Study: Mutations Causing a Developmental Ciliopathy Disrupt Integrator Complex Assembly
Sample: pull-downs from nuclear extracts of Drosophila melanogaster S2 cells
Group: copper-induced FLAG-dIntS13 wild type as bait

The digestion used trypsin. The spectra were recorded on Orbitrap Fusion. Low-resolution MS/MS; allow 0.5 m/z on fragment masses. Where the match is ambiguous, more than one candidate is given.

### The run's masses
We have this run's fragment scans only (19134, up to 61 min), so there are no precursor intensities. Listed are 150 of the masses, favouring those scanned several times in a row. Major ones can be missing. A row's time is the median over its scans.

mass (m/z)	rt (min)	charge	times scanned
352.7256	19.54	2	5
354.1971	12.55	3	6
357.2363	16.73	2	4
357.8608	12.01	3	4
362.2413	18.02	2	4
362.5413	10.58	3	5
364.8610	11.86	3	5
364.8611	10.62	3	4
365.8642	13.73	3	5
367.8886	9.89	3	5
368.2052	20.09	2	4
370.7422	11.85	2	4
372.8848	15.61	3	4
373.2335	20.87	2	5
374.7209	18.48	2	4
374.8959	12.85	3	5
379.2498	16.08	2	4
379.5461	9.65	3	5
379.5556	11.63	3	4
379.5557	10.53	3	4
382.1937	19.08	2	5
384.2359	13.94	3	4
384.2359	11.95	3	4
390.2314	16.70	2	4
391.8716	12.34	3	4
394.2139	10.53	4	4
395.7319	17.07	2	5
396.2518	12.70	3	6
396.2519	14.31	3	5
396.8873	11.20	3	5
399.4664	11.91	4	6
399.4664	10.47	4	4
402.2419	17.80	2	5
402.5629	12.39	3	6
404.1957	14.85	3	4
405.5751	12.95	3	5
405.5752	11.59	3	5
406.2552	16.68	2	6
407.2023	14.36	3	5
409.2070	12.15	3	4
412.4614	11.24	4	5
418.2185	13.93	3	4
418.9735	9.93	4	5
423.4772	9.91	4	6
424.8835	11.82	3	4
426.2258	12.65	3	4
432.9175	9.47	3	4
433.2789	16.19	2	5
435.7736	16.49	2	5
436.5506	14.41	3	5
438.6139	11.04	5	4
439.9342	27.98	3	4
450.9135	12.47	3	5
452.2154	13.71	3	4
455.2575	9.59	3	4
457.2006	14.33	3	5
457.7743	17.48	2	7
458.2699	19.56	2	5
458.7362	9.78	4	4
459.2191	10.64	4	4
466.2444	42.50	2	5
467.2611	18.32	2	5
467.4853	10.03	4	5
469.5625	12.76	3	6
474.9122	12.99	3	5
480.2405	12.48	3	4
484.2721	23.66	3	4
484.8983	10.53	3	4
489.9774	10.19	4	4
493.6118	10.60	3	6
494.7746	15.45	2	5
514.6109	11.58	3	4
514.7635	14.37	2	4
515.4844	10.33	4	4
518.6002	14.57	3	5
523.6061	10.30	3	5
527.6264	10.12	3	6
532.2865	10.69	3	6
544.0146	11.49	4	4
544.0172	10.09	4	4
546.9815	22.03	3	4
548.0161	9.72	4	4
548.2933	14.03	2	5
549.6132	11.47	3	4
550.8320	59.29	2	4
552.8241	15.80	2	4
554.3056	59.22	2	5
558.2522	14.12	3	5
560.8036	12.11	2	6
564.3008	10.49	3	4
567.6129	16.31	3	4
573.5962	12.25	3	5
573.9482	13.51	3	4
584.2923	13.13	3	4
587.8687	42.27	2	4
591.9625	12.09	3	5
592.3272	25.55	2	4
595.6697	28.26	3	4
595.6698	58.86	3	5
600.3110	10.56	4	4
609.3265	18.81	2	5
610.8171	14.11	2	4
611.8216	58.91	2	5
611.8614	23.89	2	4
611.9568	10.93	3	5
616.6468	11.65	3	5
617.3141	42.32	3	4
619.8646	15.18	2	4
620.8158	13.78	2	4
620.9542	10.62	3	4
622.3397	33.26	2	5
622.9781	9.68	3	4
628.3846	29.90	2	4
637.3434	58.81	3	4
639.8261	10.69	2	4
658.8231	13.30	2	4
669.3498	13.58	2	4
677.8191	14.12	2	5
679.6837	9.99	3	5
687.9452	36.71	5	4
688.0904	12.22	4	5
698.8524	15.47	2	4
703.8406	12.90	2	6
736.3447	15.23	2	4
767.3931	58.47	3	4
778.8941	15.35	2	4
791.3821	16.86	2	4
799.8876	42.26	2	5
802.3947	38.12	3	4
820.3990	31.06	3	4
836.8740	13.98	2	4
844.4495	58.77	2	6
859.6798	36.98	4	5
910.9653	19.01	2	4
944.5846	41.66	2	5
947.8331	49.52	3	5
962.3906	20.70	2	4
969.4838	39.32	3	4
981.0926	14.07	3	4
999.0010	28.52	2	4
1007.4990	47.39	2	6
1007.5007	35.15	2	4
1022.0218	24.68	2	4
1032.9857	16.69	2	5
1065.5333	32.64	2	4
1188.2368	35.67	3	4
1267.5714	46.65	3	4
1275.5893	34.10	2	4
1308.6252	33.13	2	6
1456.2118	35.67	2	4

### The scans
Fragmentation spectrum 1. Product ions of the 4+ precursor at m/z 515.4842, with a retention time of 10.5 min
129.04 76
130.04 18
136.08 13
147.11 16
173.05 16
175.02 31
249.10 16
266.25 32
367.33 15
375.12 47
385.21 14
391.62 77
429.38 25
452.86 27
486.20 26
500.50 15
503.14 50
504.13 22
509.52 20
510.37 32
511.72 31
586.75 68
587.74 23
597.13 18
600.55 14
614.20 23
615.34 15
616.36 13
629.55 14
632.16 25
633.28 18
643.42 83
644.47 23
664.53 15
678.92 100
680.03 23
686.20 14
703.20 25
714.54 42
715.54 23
Peptide: HQHMHDRDDLAAEQAER, 0.99
From: FACT complex subunit spt16 (dre4, Q8IRG6)
Marked peaks: 175.02 -> y1, 375.12 -> y3, 391.62 -> b9+++, 429.38 -> b10+++, 503.14 -> y4, 504.13 -> y4 13C, 586.75 -> b9++, 614.20 -> y5-H2O, 632.16 -> y5, 643.42 -> b10++, 678.92 -> b11++, 703.20 -> y6, 714.54 -> b12++

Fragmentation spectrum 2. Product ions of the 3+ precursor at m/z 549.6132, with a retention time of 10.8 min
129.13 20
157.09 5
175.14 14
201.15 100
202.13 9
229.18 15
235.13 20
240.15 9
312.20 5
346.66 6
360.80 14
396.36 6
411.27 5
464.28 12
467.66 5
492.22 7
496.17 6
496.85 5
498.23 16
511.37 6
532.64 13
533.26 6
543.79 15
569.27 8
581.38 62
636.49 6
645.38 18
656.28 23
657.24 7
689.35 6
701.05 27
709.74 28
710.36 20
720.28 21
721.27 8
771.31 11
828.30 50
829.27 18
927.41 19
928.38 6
Peptide: DIEKPHVGDSASVHR, 0.99
From: Small ribosomal subunit protein uS10 (RpS20, P55828)
Marked peaks: 175.14 -> y1, 201.15 -> a2, 229.18 -> b2, 312.20 -> y2, 360.80 -> b6++, 411.27 -> y3, 464.28 -> y9++, 496.17 -> b9++, 498.23 -> y4, 511.37 -> y14+++, 532.64 -> y10++, 543.79 -> prec-H2O+++, 569.27 -> y5, 581.38 -> y11++, 636.49 -> y12-H2O++, 645.38 -> y12++, 656.28 -> y6, 657.24 -> y6 13C, 701.05 -> y13-H2O++, 709.74 -> y13++, 720.28 -> b6, 721.27 -> b6 13C, 771.31 -> y7, 828.30 -> y8, 829.27 -> y8 13C, 927.41 -> y9, 928.38 -> y9 13C

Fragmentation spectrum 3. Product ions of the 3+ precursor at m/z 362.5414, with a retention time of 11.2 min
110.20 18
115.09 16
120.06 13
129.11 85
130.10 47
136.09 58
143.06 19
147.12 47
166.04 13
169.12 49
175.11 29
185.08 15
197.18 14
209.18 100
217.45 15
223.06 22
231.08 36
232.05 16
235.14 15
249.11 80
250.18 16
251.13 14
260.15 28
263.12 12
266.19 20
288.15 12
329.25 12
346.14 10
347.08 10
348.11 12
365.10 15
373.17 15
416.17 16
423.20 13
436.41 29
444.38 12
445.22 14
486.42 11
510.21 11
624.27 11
Peptide: KHPVNSYLK, 0.99
From: Large ribosomal subunit protein eL6 (RpL6, Q9V9W3)
Marked peaks: 110.20 -> immonium H, 129.11 -> y1-H2O, 136.09 -> immonium Y, 147.12 -> y1, 249.11 -> b2-NH3, 260.15 -> y2, 266.19 -> b2, 423.20 -> y3, 510.21 -> y4, 624.27 -> y5

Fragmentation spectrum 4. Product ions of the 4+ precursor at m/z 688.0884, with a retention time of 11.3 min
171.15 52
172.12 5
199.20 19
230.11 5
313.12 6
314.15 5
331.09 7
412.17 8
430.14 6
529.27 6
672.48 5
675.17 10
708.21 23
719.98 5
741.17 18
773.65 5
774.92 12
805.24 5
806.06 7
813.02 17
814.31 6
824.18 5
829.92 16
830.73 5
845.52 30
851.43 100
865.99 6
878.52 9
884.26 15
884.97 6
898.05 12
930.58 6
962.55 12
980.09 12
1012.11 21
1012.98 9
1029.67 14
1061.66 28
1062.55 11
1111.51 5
Peptide: VVDNTVVVEGKHEEREDGHGM[Oxidation]IQR, 0.99
From: Heat shock protein 27 (Hsp27, P02518)
Marked peaks: 171.15 -> a2, 199.20 -> b2, 529.27 -> b5, 672.48 -> y11++, 675.17 -> y17+++, 708.21 -> y18+++, 741.17 -> y19+++, 774.92 -> y20+++, 813.02 -> y21+++, 814.31 -> y7, 845.52 -> y22-H2O+++ or y22-NH3+++, 851.43 -> y22+++, 884.26 -> y23+++, 898.05 -> y15++, 962.55 -> y16++, 1012.11 -> y17++, 1061.66 -> y18++

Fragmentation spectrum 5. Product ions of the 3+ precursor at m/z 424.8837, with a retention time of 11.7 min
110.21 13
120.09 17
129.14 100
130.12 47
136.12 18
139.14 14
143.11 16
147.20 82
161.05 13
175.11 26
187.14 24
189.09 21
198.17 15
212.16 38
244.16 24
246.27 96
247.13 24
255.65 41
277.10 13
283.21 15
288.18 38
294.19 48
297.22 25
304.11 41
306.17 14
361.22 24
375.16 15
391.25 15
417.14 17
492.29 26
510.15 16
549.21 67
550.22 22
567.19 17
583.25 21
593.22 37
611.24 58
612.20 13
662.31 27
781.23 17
Peptide: RHESTLGMDVK, 0.99
From: Large ribosomal subunit protein eL29 (RpL29, Q24154)
Marked peaks: 110.21 -> immonium H, 129.14 -> a1 or y1-H2O, 147.20 -> y1, 212.16 -> b3++, 246.27 -> y2, 255.65 -> b4++, 277.10 -> b2-NH3, 294.19 -> b2, 297.22 -> b5-H2O++, 306.17 -> b5++, 361.22 -> y3, 391.25 -> b7++, 492.29 -> y4, 510.15 -> b4, 549.21 -> y5, 550.22 -> y5 13C, 611.24 -> b5, 612.20 -> b5 13C, 662.31 -> y6, 781.23 -> b7

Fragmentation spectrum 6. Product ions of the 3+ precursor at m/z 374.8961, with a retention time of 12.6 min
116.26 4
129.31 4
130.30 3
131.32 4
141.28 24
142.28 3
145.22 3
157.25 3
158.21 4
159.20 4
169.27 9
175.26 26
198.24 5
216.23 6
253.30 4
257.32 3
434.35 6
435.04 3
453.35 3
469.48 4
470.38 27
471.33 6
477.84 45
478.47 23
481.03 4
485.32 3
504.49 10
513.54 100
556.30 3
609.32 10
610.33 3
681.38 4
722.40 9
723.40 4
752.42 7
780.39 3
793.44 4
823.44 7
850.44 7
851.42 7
Peptide: ALRTAPIQPR, 0.99
From: Advanced glycosylation end product-specific receptor (AGER, Q15109, Homo sapiens)
Marked peaks: 158.21 -> y1-NH3, 175.26 -> y1, 513.54 -> y4 or b5

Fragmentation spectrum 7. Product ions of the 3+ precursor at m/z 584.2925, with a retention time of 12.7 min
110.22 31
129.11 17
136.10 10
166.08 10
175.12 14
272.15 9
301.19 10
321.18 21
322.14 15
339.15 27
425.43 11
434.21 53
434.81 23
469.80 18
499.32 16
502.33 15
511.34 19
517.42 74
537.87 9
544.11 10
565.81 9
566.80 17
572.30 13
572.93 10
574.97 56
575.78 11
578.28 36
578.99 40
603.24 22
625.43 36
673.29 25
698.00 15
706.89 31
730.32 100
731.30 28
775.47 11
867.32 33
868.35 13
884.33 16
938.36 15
Peptide: SNHYTPLAHGSSPLNR, 0.99
From: H/ACA ribonucleoprotein complex subunit 4 (Nop60B, O44081)
Marked peaks: 110.22 -> immonium H, 136.10 -> immonium Y, 175.12 -> y1, 272.15 -> y2-NH3, 321.18 -> b3-H2O, 339.15 -> b3, 434.21 -> y8++, 469.80 -> y9++, 499.32 -> y4, 502.33 -> b9-H2O++ or b4, 511.34 -> b9++, 517.42 -> y14+++ or y10-H2O++, 565.81 -> y11-H2O++, 574.97 -> y11++, 578.28 -> prec-H2O+++, 603.24 -> b5, 625.43 -> y12++, 673.29 -> y6, 698.00 -> y13-H2O++, 706.89 -> y13++, 730.32 -> y7, 731.30 -> y7 13C, 775.47 -> y14++, 867.32 -> y8, 868.35 -> y8 13C, 884.33 -> b8, 938.36 -> y9

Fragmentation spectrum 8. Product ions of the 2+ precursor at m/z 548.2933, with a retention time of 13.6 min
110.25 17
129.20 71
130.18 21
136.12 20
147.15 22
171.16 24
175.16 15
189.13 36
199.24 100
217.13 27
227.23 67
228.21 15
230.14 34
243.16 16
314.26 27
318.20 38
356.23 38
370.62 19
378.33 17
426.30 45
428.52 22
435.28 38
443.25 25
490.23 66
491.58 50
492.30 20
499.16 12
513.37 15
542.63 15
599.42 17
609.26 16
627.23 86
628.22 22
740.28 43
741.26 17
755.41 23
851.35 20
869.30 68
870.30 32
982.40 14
Peptide: LLELHGDGGGK, 0.99
From: Small ribosomal subunit protein eS1 (RpS3A, P55830)
Marked peaks: 110.25 -> immonium H, 129.20 -> y1-H2O, 147.15 -> y1, 199.24 -> a2, 217.13 -> y5++, 227.23 -> b2, 243.16 -> y3-H2O, 314.26 -> y7++, 318.20 -> y4, 356.23 -> b3, 370.62 -> y8++, 435.28 -> y9++, 490.23 -> y6, 609.26 -> y7-H2O, 627.23 -> y7, 628.22 -> y7 13C, 740.28 -> y8, 741.26 -> y8 13C, 851.35 -> y9-H2O, 869.30 -> y9, 870.30 -> y9 13C, 982.40 -> y10

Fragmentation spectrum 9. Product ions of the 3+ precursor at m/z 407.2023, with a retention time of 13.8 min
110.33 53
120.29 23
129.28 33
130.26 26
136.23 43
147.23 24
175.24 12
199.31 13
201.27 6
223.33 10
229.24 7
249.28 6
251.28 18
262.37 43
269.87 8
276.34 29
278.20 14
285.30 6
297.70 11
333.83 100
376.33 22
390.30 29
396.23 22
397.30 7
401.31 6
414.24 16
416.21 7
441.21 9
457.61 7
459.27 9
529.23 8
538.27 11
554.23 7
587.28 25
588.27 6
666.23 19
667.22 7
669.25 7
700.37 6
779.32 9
Peptide: HLYHDLYMK, 0.99
From: Large ribosomal subunit protein eL19 (RpL19, P36241)
Marked peaks: 110.33 -> immonium H, 129.28 -> y1-H2O, 136.23 -> immonium Y, 147.23 -> y1, 251.28 -> b2, 276.34 -> b4++, 278.20 -> y2, 333.83 -> b5++, 390.30 -> b6++, 396.23 -> b3-H2O, 397.30 -> b3-H2O 13C, 401.31 -> prec-H2O+++, 414.24 -> b3, 441.21 -> y3, 554.23 -> y4, 666.23 -> b5, 667.22 -> b5 13C, 669.25 -> y5, 779.32 -> b6

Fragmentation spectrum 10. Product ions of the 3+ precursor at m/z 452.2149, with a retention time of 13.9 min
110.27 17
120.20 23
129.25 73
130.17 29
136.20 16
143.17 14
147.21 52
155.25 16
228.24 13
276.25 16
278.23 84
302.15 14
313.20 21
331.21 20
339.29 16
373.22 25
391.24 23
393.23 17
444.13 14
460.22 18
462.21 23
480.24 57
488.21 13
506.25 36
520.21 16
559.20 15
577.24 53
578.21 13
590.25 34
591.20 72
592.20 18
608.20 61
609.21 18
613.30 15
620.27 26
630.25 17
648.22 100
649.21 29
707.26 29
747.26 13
Peptide: KFDDAAVQSDMK, 0.99
From: Heat shock 70 kDa protein cognate 4 (Hsc70-4, P11147)
Marked peaks: 120.20 -> immonium F, 129.25 -> y1-H2O, 147.21 -> y1, 276.25 -> b2, 278.23 -> y2, 373.22 -> b3-H2O, 391.24 -> b3, 393.23 -> y3, 462.21 -> y4-H2O, 480.24 -> y4, 488.21 -> b4-H2O, 506.25 -> b4, 559.20 -> b5-H2O, 577.24 -> b5, 578.21 -> b5 13C, 608.20 -> y5, 609.21 -> y5 13C, 648.22 -> b6, 649.21 -> b6 13C, 707.26 -> y6, 747.26 -> b7

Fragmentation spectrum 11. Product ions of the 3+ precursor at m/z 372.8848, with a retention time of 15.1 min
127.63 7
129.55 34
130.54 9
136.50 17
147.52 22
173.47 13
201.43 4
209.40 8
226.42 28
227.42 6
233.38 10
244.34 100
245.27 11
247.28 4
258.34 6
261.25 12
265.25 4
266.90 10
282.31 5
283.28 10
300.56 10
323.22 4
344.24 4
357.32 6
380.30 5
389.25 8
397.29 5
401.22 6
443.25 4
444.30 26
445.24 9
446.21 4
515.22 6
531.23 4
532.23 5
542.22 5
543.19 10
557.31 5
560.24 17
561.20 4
Peptide: GNKPYISLPK, 0.99
From: Small ribosomal subunit protein eS4 (RpS4, P41042)
Marked peaks: 244.34 -> y2, 282.31 -> b3-H2O, 283.28 -> b3-NH3, 357.32 -> y3, 380.30 -> b4-NH3, 397.29 -> b4, 444.30 -> y4, 445.24 -> y4 13C, 560.24 -> b5, 561.20 -> b5 13C

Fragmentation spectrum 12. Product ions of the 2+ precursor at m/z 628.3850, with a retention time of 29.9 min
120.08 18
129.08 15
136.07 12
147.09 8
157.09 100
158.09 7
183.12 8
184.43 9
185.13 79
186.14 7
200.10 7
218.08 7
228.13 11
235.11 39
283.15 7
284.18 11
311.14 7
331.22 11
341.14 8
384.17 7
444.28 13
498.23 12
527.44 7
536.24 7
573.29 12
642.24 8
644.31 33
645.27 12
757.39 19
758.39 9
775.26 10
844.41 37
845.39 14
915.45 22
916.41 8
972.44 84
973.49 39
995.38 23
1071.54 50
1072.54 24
Peptide: AIVGASLAEILAK, 0.99
From: Large ribosomal subunit protein eL24 (RpL24, Q9VJY6)
Marked peaks: 129.08 -> y1-H2O, 147.09 -> y1, 157.09 -> a2, 185.13 -> b2, 200.10 -> y2-H2O, 218.08 -> y2, 284.18 -> b3, 331.22 -> y3, 341.14 -> b4, 384.17 -> a5, 444.28 -> y4, 527.44 -> y11-H2O++, 536.24 -> y11++, 573.29 -> y5, 644.31 -> y6, 645.27 -> y6 13C, 757.39 -> y7, 758.39 -> y7 13C, 844.41 -> y8, 845.39 -> y8 13C, 915.45 -> y9, 916.41 -> y9 13C, 972.44 -> y10, 973.49 -> y10 13C, 1071.54 -> y11, 1072.54 -> y11 13C

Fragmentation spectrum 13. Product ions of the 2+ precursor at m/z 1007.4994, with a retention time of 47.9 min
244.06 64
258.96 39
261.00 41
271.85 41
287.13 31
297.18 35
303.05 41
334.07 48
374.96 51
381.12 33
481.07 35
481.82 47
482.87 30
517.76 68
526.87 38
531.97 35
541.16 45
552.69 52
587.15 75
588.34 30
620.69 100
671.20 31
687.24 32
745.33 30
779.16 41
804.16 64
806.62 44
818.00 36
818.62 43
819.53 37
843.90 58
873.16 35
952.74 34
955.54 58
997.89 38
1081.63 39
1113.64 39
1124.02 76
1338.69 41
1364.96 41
Peptide: DGVFIYFEDNAGVIVNNK, 0.80; alternatively DGVFLYFEDNAGVIVNNK, 0.10
From: Large ribosomal subunit protein uL14 (RpL23, P48159)
Marked peaks (best match): 244.06 -> a3, 261.00 -> y2, 271.85 -> b3, 374.96 -> y3, 531.97 -> b5, 587.15 -> y5, 588.34 -> y5 13C

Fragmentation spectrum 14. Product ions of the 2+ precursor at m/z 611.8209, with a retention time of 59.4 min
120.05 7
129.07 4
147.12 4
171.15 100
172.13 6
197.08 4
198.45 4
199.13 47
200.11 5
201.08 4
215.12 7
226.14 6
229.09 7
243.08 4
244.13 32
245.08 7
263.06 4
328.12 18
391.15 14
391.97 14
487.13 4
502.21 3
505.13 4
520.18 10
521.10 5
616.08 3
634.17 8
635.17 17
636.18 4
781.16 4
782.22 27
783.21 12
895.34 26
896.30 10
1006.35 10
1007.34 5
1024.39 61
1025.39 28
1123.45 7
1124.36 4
Peptide: VVELFDEFPK, 0.99
From: Large ribosomal subunit protein uL10 (RpLP0, P19889)
Marked peaks: 120.05 -> immonium F, 129.07 -> y1-H2O, 147.12 -> y1, 171.15 -> a2, 199.13 -> b2, 226.14 -> y2-H2O, 244.13 -> y2, 328.12 -> b3, 391.15 -> y3, 502.21 -> y4-H2O, 520.18 -> y4, 521.10 -> y4 13C, 635.17 -> y5, 636.18 -> y5 13C, 782.22 -> y6, 783.21 -> y6 13C, 895.34 -> y7, 896.30 -> y7 13C, 1006.35 -> y8-H2O, 1024.39 -> y8, 1025.39 -> y8 13C, 1123.45 -> y9, 1124.36 -> y9 13C

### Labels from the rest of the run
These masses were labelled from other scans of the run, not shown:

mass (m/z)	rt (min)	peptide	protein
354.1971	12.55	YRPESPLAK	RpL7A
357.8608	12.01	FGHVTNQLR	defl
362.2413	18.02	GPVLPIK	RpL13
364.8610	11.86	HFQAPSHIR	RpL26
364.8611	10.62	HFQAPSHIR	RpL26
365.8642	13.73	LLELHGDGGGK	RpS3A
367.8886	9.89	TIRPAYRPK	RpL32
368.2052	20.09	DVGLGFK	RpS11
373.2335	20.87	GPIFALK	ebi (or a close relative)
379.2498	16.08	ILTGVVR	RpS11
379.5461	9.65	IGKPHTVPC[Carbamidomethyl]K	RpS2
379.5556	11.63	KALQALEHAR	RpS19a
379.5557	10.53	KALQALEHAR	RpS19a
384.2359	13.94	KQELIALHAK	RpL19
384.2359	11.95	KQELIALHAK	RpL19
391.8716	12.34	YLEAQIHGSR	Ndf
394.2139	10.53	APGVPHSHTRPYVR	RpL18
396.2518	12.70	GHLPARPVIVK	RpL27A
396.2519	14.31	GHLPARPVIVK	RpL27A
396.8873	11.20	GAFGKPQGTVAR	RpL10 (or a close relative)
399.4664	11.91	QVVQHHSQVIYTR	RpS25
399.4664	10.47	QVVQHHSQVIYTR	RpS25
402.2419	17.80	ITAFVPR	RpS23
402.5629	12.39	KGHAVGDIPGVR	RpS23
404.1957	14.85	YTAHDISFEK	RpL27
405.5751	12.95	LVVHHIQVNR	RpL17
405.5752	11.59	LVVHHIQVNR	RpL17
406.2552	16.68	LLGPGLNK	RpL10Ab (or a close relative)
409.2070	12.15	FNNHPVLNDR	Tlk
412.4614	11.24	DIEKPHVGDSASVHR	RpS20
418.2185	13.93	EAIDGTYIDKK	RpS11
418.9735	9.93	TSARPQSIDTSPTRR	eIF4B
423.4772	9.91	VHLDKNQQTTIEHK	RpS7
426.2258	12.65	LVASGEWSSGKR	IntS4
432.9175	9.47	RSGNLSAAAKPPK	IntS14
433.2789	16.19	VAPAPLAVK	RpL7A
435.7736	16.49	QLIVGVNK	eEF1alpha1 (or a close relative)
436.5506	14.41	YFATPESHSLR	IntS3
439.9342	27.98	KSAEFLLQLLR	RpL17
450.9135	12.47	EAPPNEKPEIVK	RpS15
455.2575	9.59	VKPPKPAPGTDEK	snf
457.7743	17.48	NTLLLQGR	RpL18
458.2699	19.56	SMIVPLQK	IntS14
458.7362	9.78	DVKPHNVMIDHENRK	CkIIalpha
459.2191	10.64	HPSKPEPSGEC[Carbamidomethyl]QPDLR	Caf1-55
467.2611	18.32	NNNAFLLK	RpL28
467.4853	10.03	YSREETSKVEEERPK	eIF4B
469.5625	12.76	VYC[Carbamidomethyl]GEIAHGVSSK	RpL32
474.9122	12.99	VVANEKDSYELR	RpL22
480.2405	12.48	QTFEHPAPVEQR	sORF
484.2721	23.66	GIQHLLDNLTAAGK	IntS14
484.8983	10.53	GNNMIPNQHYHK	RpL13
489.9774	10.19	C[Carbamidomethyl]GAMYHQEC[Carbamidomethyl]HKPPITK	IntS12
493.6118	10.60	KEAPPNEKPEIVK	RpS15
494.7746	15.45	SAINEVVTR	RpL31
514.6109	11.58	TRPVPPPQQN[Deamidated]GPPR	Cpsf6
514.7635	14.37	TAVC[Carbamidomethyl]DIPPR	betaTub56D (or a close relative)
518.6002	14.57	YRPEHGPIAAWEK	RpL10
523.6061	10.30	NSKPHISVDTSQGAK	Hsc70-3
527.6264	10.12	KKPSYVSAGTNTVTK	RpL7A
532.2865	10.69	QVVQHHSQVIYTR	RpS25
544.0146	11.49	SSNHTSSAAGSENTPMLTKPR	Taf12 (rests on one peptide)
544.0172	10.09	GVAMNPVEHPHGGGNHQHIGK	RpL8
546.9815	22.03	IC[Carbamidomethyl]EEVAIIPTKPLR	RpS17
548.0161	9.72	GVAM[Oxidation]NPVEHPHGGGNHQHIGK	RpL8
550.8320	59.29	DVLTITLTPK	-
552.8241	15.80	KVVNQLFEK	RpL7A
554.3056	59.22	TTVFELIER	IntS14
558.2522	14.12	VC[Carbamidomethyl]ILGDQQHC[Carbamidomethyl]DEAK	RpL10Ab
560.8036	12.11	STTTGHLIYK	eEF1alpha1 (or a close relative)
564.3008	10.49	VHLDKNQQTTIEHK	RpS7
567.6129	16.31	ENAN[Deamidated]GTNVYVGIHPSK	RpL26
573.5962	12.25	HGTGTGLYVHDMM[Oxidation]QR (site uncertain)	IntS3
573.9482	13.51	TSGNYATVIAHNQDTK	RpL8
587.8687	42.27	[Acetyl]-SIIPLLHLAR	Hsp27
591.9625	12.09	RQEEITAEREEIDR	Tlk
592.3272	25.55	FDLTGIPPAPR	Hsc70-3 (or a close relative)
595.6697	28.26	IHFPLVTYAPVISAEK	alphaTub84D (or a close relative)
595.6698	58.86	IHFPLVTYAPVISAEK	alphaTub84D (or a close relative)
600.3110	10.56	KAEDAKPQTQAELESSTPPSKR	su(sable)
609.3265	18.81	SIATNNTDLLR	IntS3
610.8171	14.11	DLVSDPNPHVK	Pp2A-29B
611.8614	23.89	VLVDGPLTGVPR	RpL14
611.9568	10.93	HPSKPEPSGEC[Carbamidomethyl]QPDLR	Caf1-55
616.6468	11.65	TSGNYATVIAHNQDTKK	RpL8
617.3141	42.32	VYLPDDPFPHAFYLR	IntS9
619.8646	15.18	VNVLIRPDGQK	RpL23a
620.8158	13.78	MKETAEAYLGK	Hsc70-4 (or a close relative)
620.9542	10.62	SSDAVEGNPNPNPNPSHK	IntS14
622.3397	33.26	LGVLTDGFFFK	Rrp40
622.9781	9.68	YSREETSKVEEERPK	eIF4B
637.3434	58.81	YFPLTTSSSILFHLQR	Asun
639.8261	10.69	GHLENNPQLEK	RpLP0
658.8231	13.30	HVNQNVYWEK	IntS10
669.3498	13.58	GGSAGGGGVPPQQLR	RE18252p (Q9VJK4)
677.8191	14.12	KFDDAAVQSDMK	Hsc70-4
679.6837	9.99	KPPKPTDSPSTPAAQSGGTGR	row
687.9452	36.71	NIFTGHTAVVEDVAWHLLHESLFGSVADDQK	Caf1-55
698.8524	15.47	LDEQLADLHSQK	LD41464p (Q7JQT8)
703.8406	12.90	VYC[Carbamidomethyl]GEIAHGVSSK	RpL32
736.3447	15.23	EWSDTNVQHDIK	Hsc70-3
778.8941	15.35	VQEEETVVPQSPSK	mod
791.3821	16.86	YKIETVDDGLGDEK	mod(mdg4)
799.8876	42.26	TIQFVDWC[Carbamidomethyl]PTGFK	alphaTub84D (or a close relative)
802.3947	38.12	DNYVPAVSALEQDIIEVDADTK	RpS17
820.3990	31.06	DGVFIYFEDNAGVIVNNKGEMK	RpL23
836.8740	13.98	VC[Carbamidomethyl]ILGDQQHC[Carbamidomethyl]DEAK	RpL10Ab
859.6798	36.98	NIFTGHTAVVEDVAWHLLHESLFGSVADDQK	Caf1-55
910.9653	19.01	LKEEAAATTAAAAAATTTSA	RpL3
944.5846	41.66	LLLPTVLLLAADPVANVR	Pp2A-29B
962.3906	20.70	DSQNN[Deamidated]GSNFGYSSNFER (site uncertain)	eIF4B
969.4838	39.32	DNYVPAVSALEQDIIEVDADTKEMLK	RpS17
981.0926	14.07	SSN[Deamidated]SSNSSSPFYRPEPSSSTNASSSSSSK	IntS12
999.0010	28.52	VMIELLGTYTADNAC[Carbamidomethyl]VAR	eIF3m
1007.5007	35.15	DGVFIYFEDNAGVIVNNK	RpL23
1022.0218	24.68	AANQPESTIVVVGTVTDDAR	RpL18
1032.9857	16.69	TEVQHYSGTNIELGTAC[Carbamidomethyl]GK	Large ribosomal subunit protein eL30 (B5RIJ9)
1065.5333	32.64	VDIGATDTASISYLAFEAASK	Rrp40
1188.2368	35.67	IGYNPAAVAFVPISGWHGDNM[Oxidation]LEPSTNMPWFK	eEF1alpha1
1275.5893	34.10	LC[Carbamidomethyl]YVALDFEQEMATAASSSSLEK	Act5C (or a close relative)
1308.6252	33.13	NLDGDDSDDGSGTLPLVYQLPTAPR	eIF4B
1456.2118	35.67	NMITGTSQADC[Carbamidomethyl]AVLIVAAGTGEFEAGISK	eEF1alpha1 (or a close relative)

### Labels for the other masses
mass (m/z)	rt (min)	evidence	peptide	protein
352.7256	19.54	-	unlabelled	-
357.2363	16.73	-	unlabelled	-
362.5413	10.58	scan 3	KHPVNSYLK	RpL6
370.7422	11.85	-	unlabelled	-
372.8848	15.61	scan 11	GNKPYISLPK	RpS4
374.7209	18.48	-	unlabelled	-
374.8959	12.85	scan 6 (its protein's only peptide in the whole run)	ALRTAPIQPR	AGER (rests on one peptide)
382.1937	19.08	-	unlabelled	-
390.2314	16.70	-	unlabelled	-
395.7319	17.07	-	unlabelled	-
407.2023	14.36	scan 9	HLYHDLYMK	RpL19
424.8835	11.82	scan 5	RHESTLGMDVK	RpL29
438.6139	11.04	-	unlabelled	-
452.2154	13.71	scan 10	KFDDAAVQSDMK	Hsc70-4
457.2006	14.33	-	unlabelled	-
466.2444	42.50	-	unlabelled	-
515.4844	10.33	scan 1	HQHMHDRDDLAAEQAER	dre4
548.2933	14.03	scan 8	LLELHGDGGGK	RpS3A
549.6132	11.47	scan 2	DIEKPHVGDSASVHR	RpS20
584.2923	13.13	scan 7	SNHYTPLAHGSSPLNR	Nop60B
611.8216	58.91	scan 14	VVELFDEFPK	RpLP0
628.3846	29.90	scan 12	AIVGASLAEILAK	RpL24
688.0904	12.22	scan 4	VVDNTVVVEGKHEEREDGHGM[Oxidation]IQR	Hsp27
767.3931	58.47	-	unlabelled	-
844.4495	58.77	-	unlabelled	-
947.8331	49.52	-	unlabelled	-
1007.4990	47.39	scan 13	DGVFIYFEDNAGVIVNNK (I or L uncertain)	RpL23
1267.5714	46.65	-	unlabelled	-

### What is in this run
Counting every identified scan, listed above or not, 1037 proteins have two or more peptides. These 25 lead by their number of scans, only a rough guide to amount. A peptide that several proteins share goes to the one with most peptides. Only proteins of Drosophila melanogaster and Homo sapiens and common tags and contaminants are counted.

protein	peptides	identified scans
Eukaryotic initiation factor 4B (eIF4B, Q7PLL3)	34	190
DNA topoisomerase 2 (Top2, P15348)	69	146
Heat shock 70 kDa protein cognate 4 (Hsc70-4, P11147)	39	136
Elongation factor 1-alpha 1 (eEF1alpha1, P08736)	19	134
Tubulin alpha-3 chain (alphaTub84D, P06605) (or a close relative)	25	130
Integrator complex subunit 3 (IntS3, Q7PLS8)	57	128
Integrator complex subunit 1 (IntS1, Q9W1C5)	69	125
Integrator complex subunit 4 (IntS4, Q9W3E1)	50	123
Tubulin beta-1 chain (betaTub56D, Q24560)	25	120
Integrator complex subunit 14 (IntS14, Q9VPY0)	39	118
Protein asunder (Asun, Q9VEX5)	40	110
Integrator complex subunit 2 (IntS2, Q9VX31)	40	102
Heat shock protein 27 (Hsp27, P02518)	16	95
Integrator complex subunit 7 (defl, Q9VT41)	43	91
Integrator complex subunit 9 (IntS9, Q95TS5)	30	81
Integrator complex subunit 5 (omd, Q9VFS6)	37	80
FACT complex subunit Ssrp1 (Ssrp, Q05344)	33	77
Endoplasmic reticulum chaperone BiP (Hsc70-3, P29844)	28	70
FACT complex subunit spt16 (dre4, Q8IRG6)	40	68
Integrator complex subunit 6 (IntS6, Q9W485)	33	65
Large ribosomal subunit protein eL8 (RpL7A, P46223)	16	65
Integrator complex subunit 8 (IntS8, A1ZAK1)	35	64
Integrator complex subunit 11 (IntS11, Q9VAH9)	29	64
Eukaryotic translation initiation factor 4G1, isoform A (eIF4G1, O61380)	41	62
Large ribosomal subunit protein uL4 (RpL4, P09180)	20	62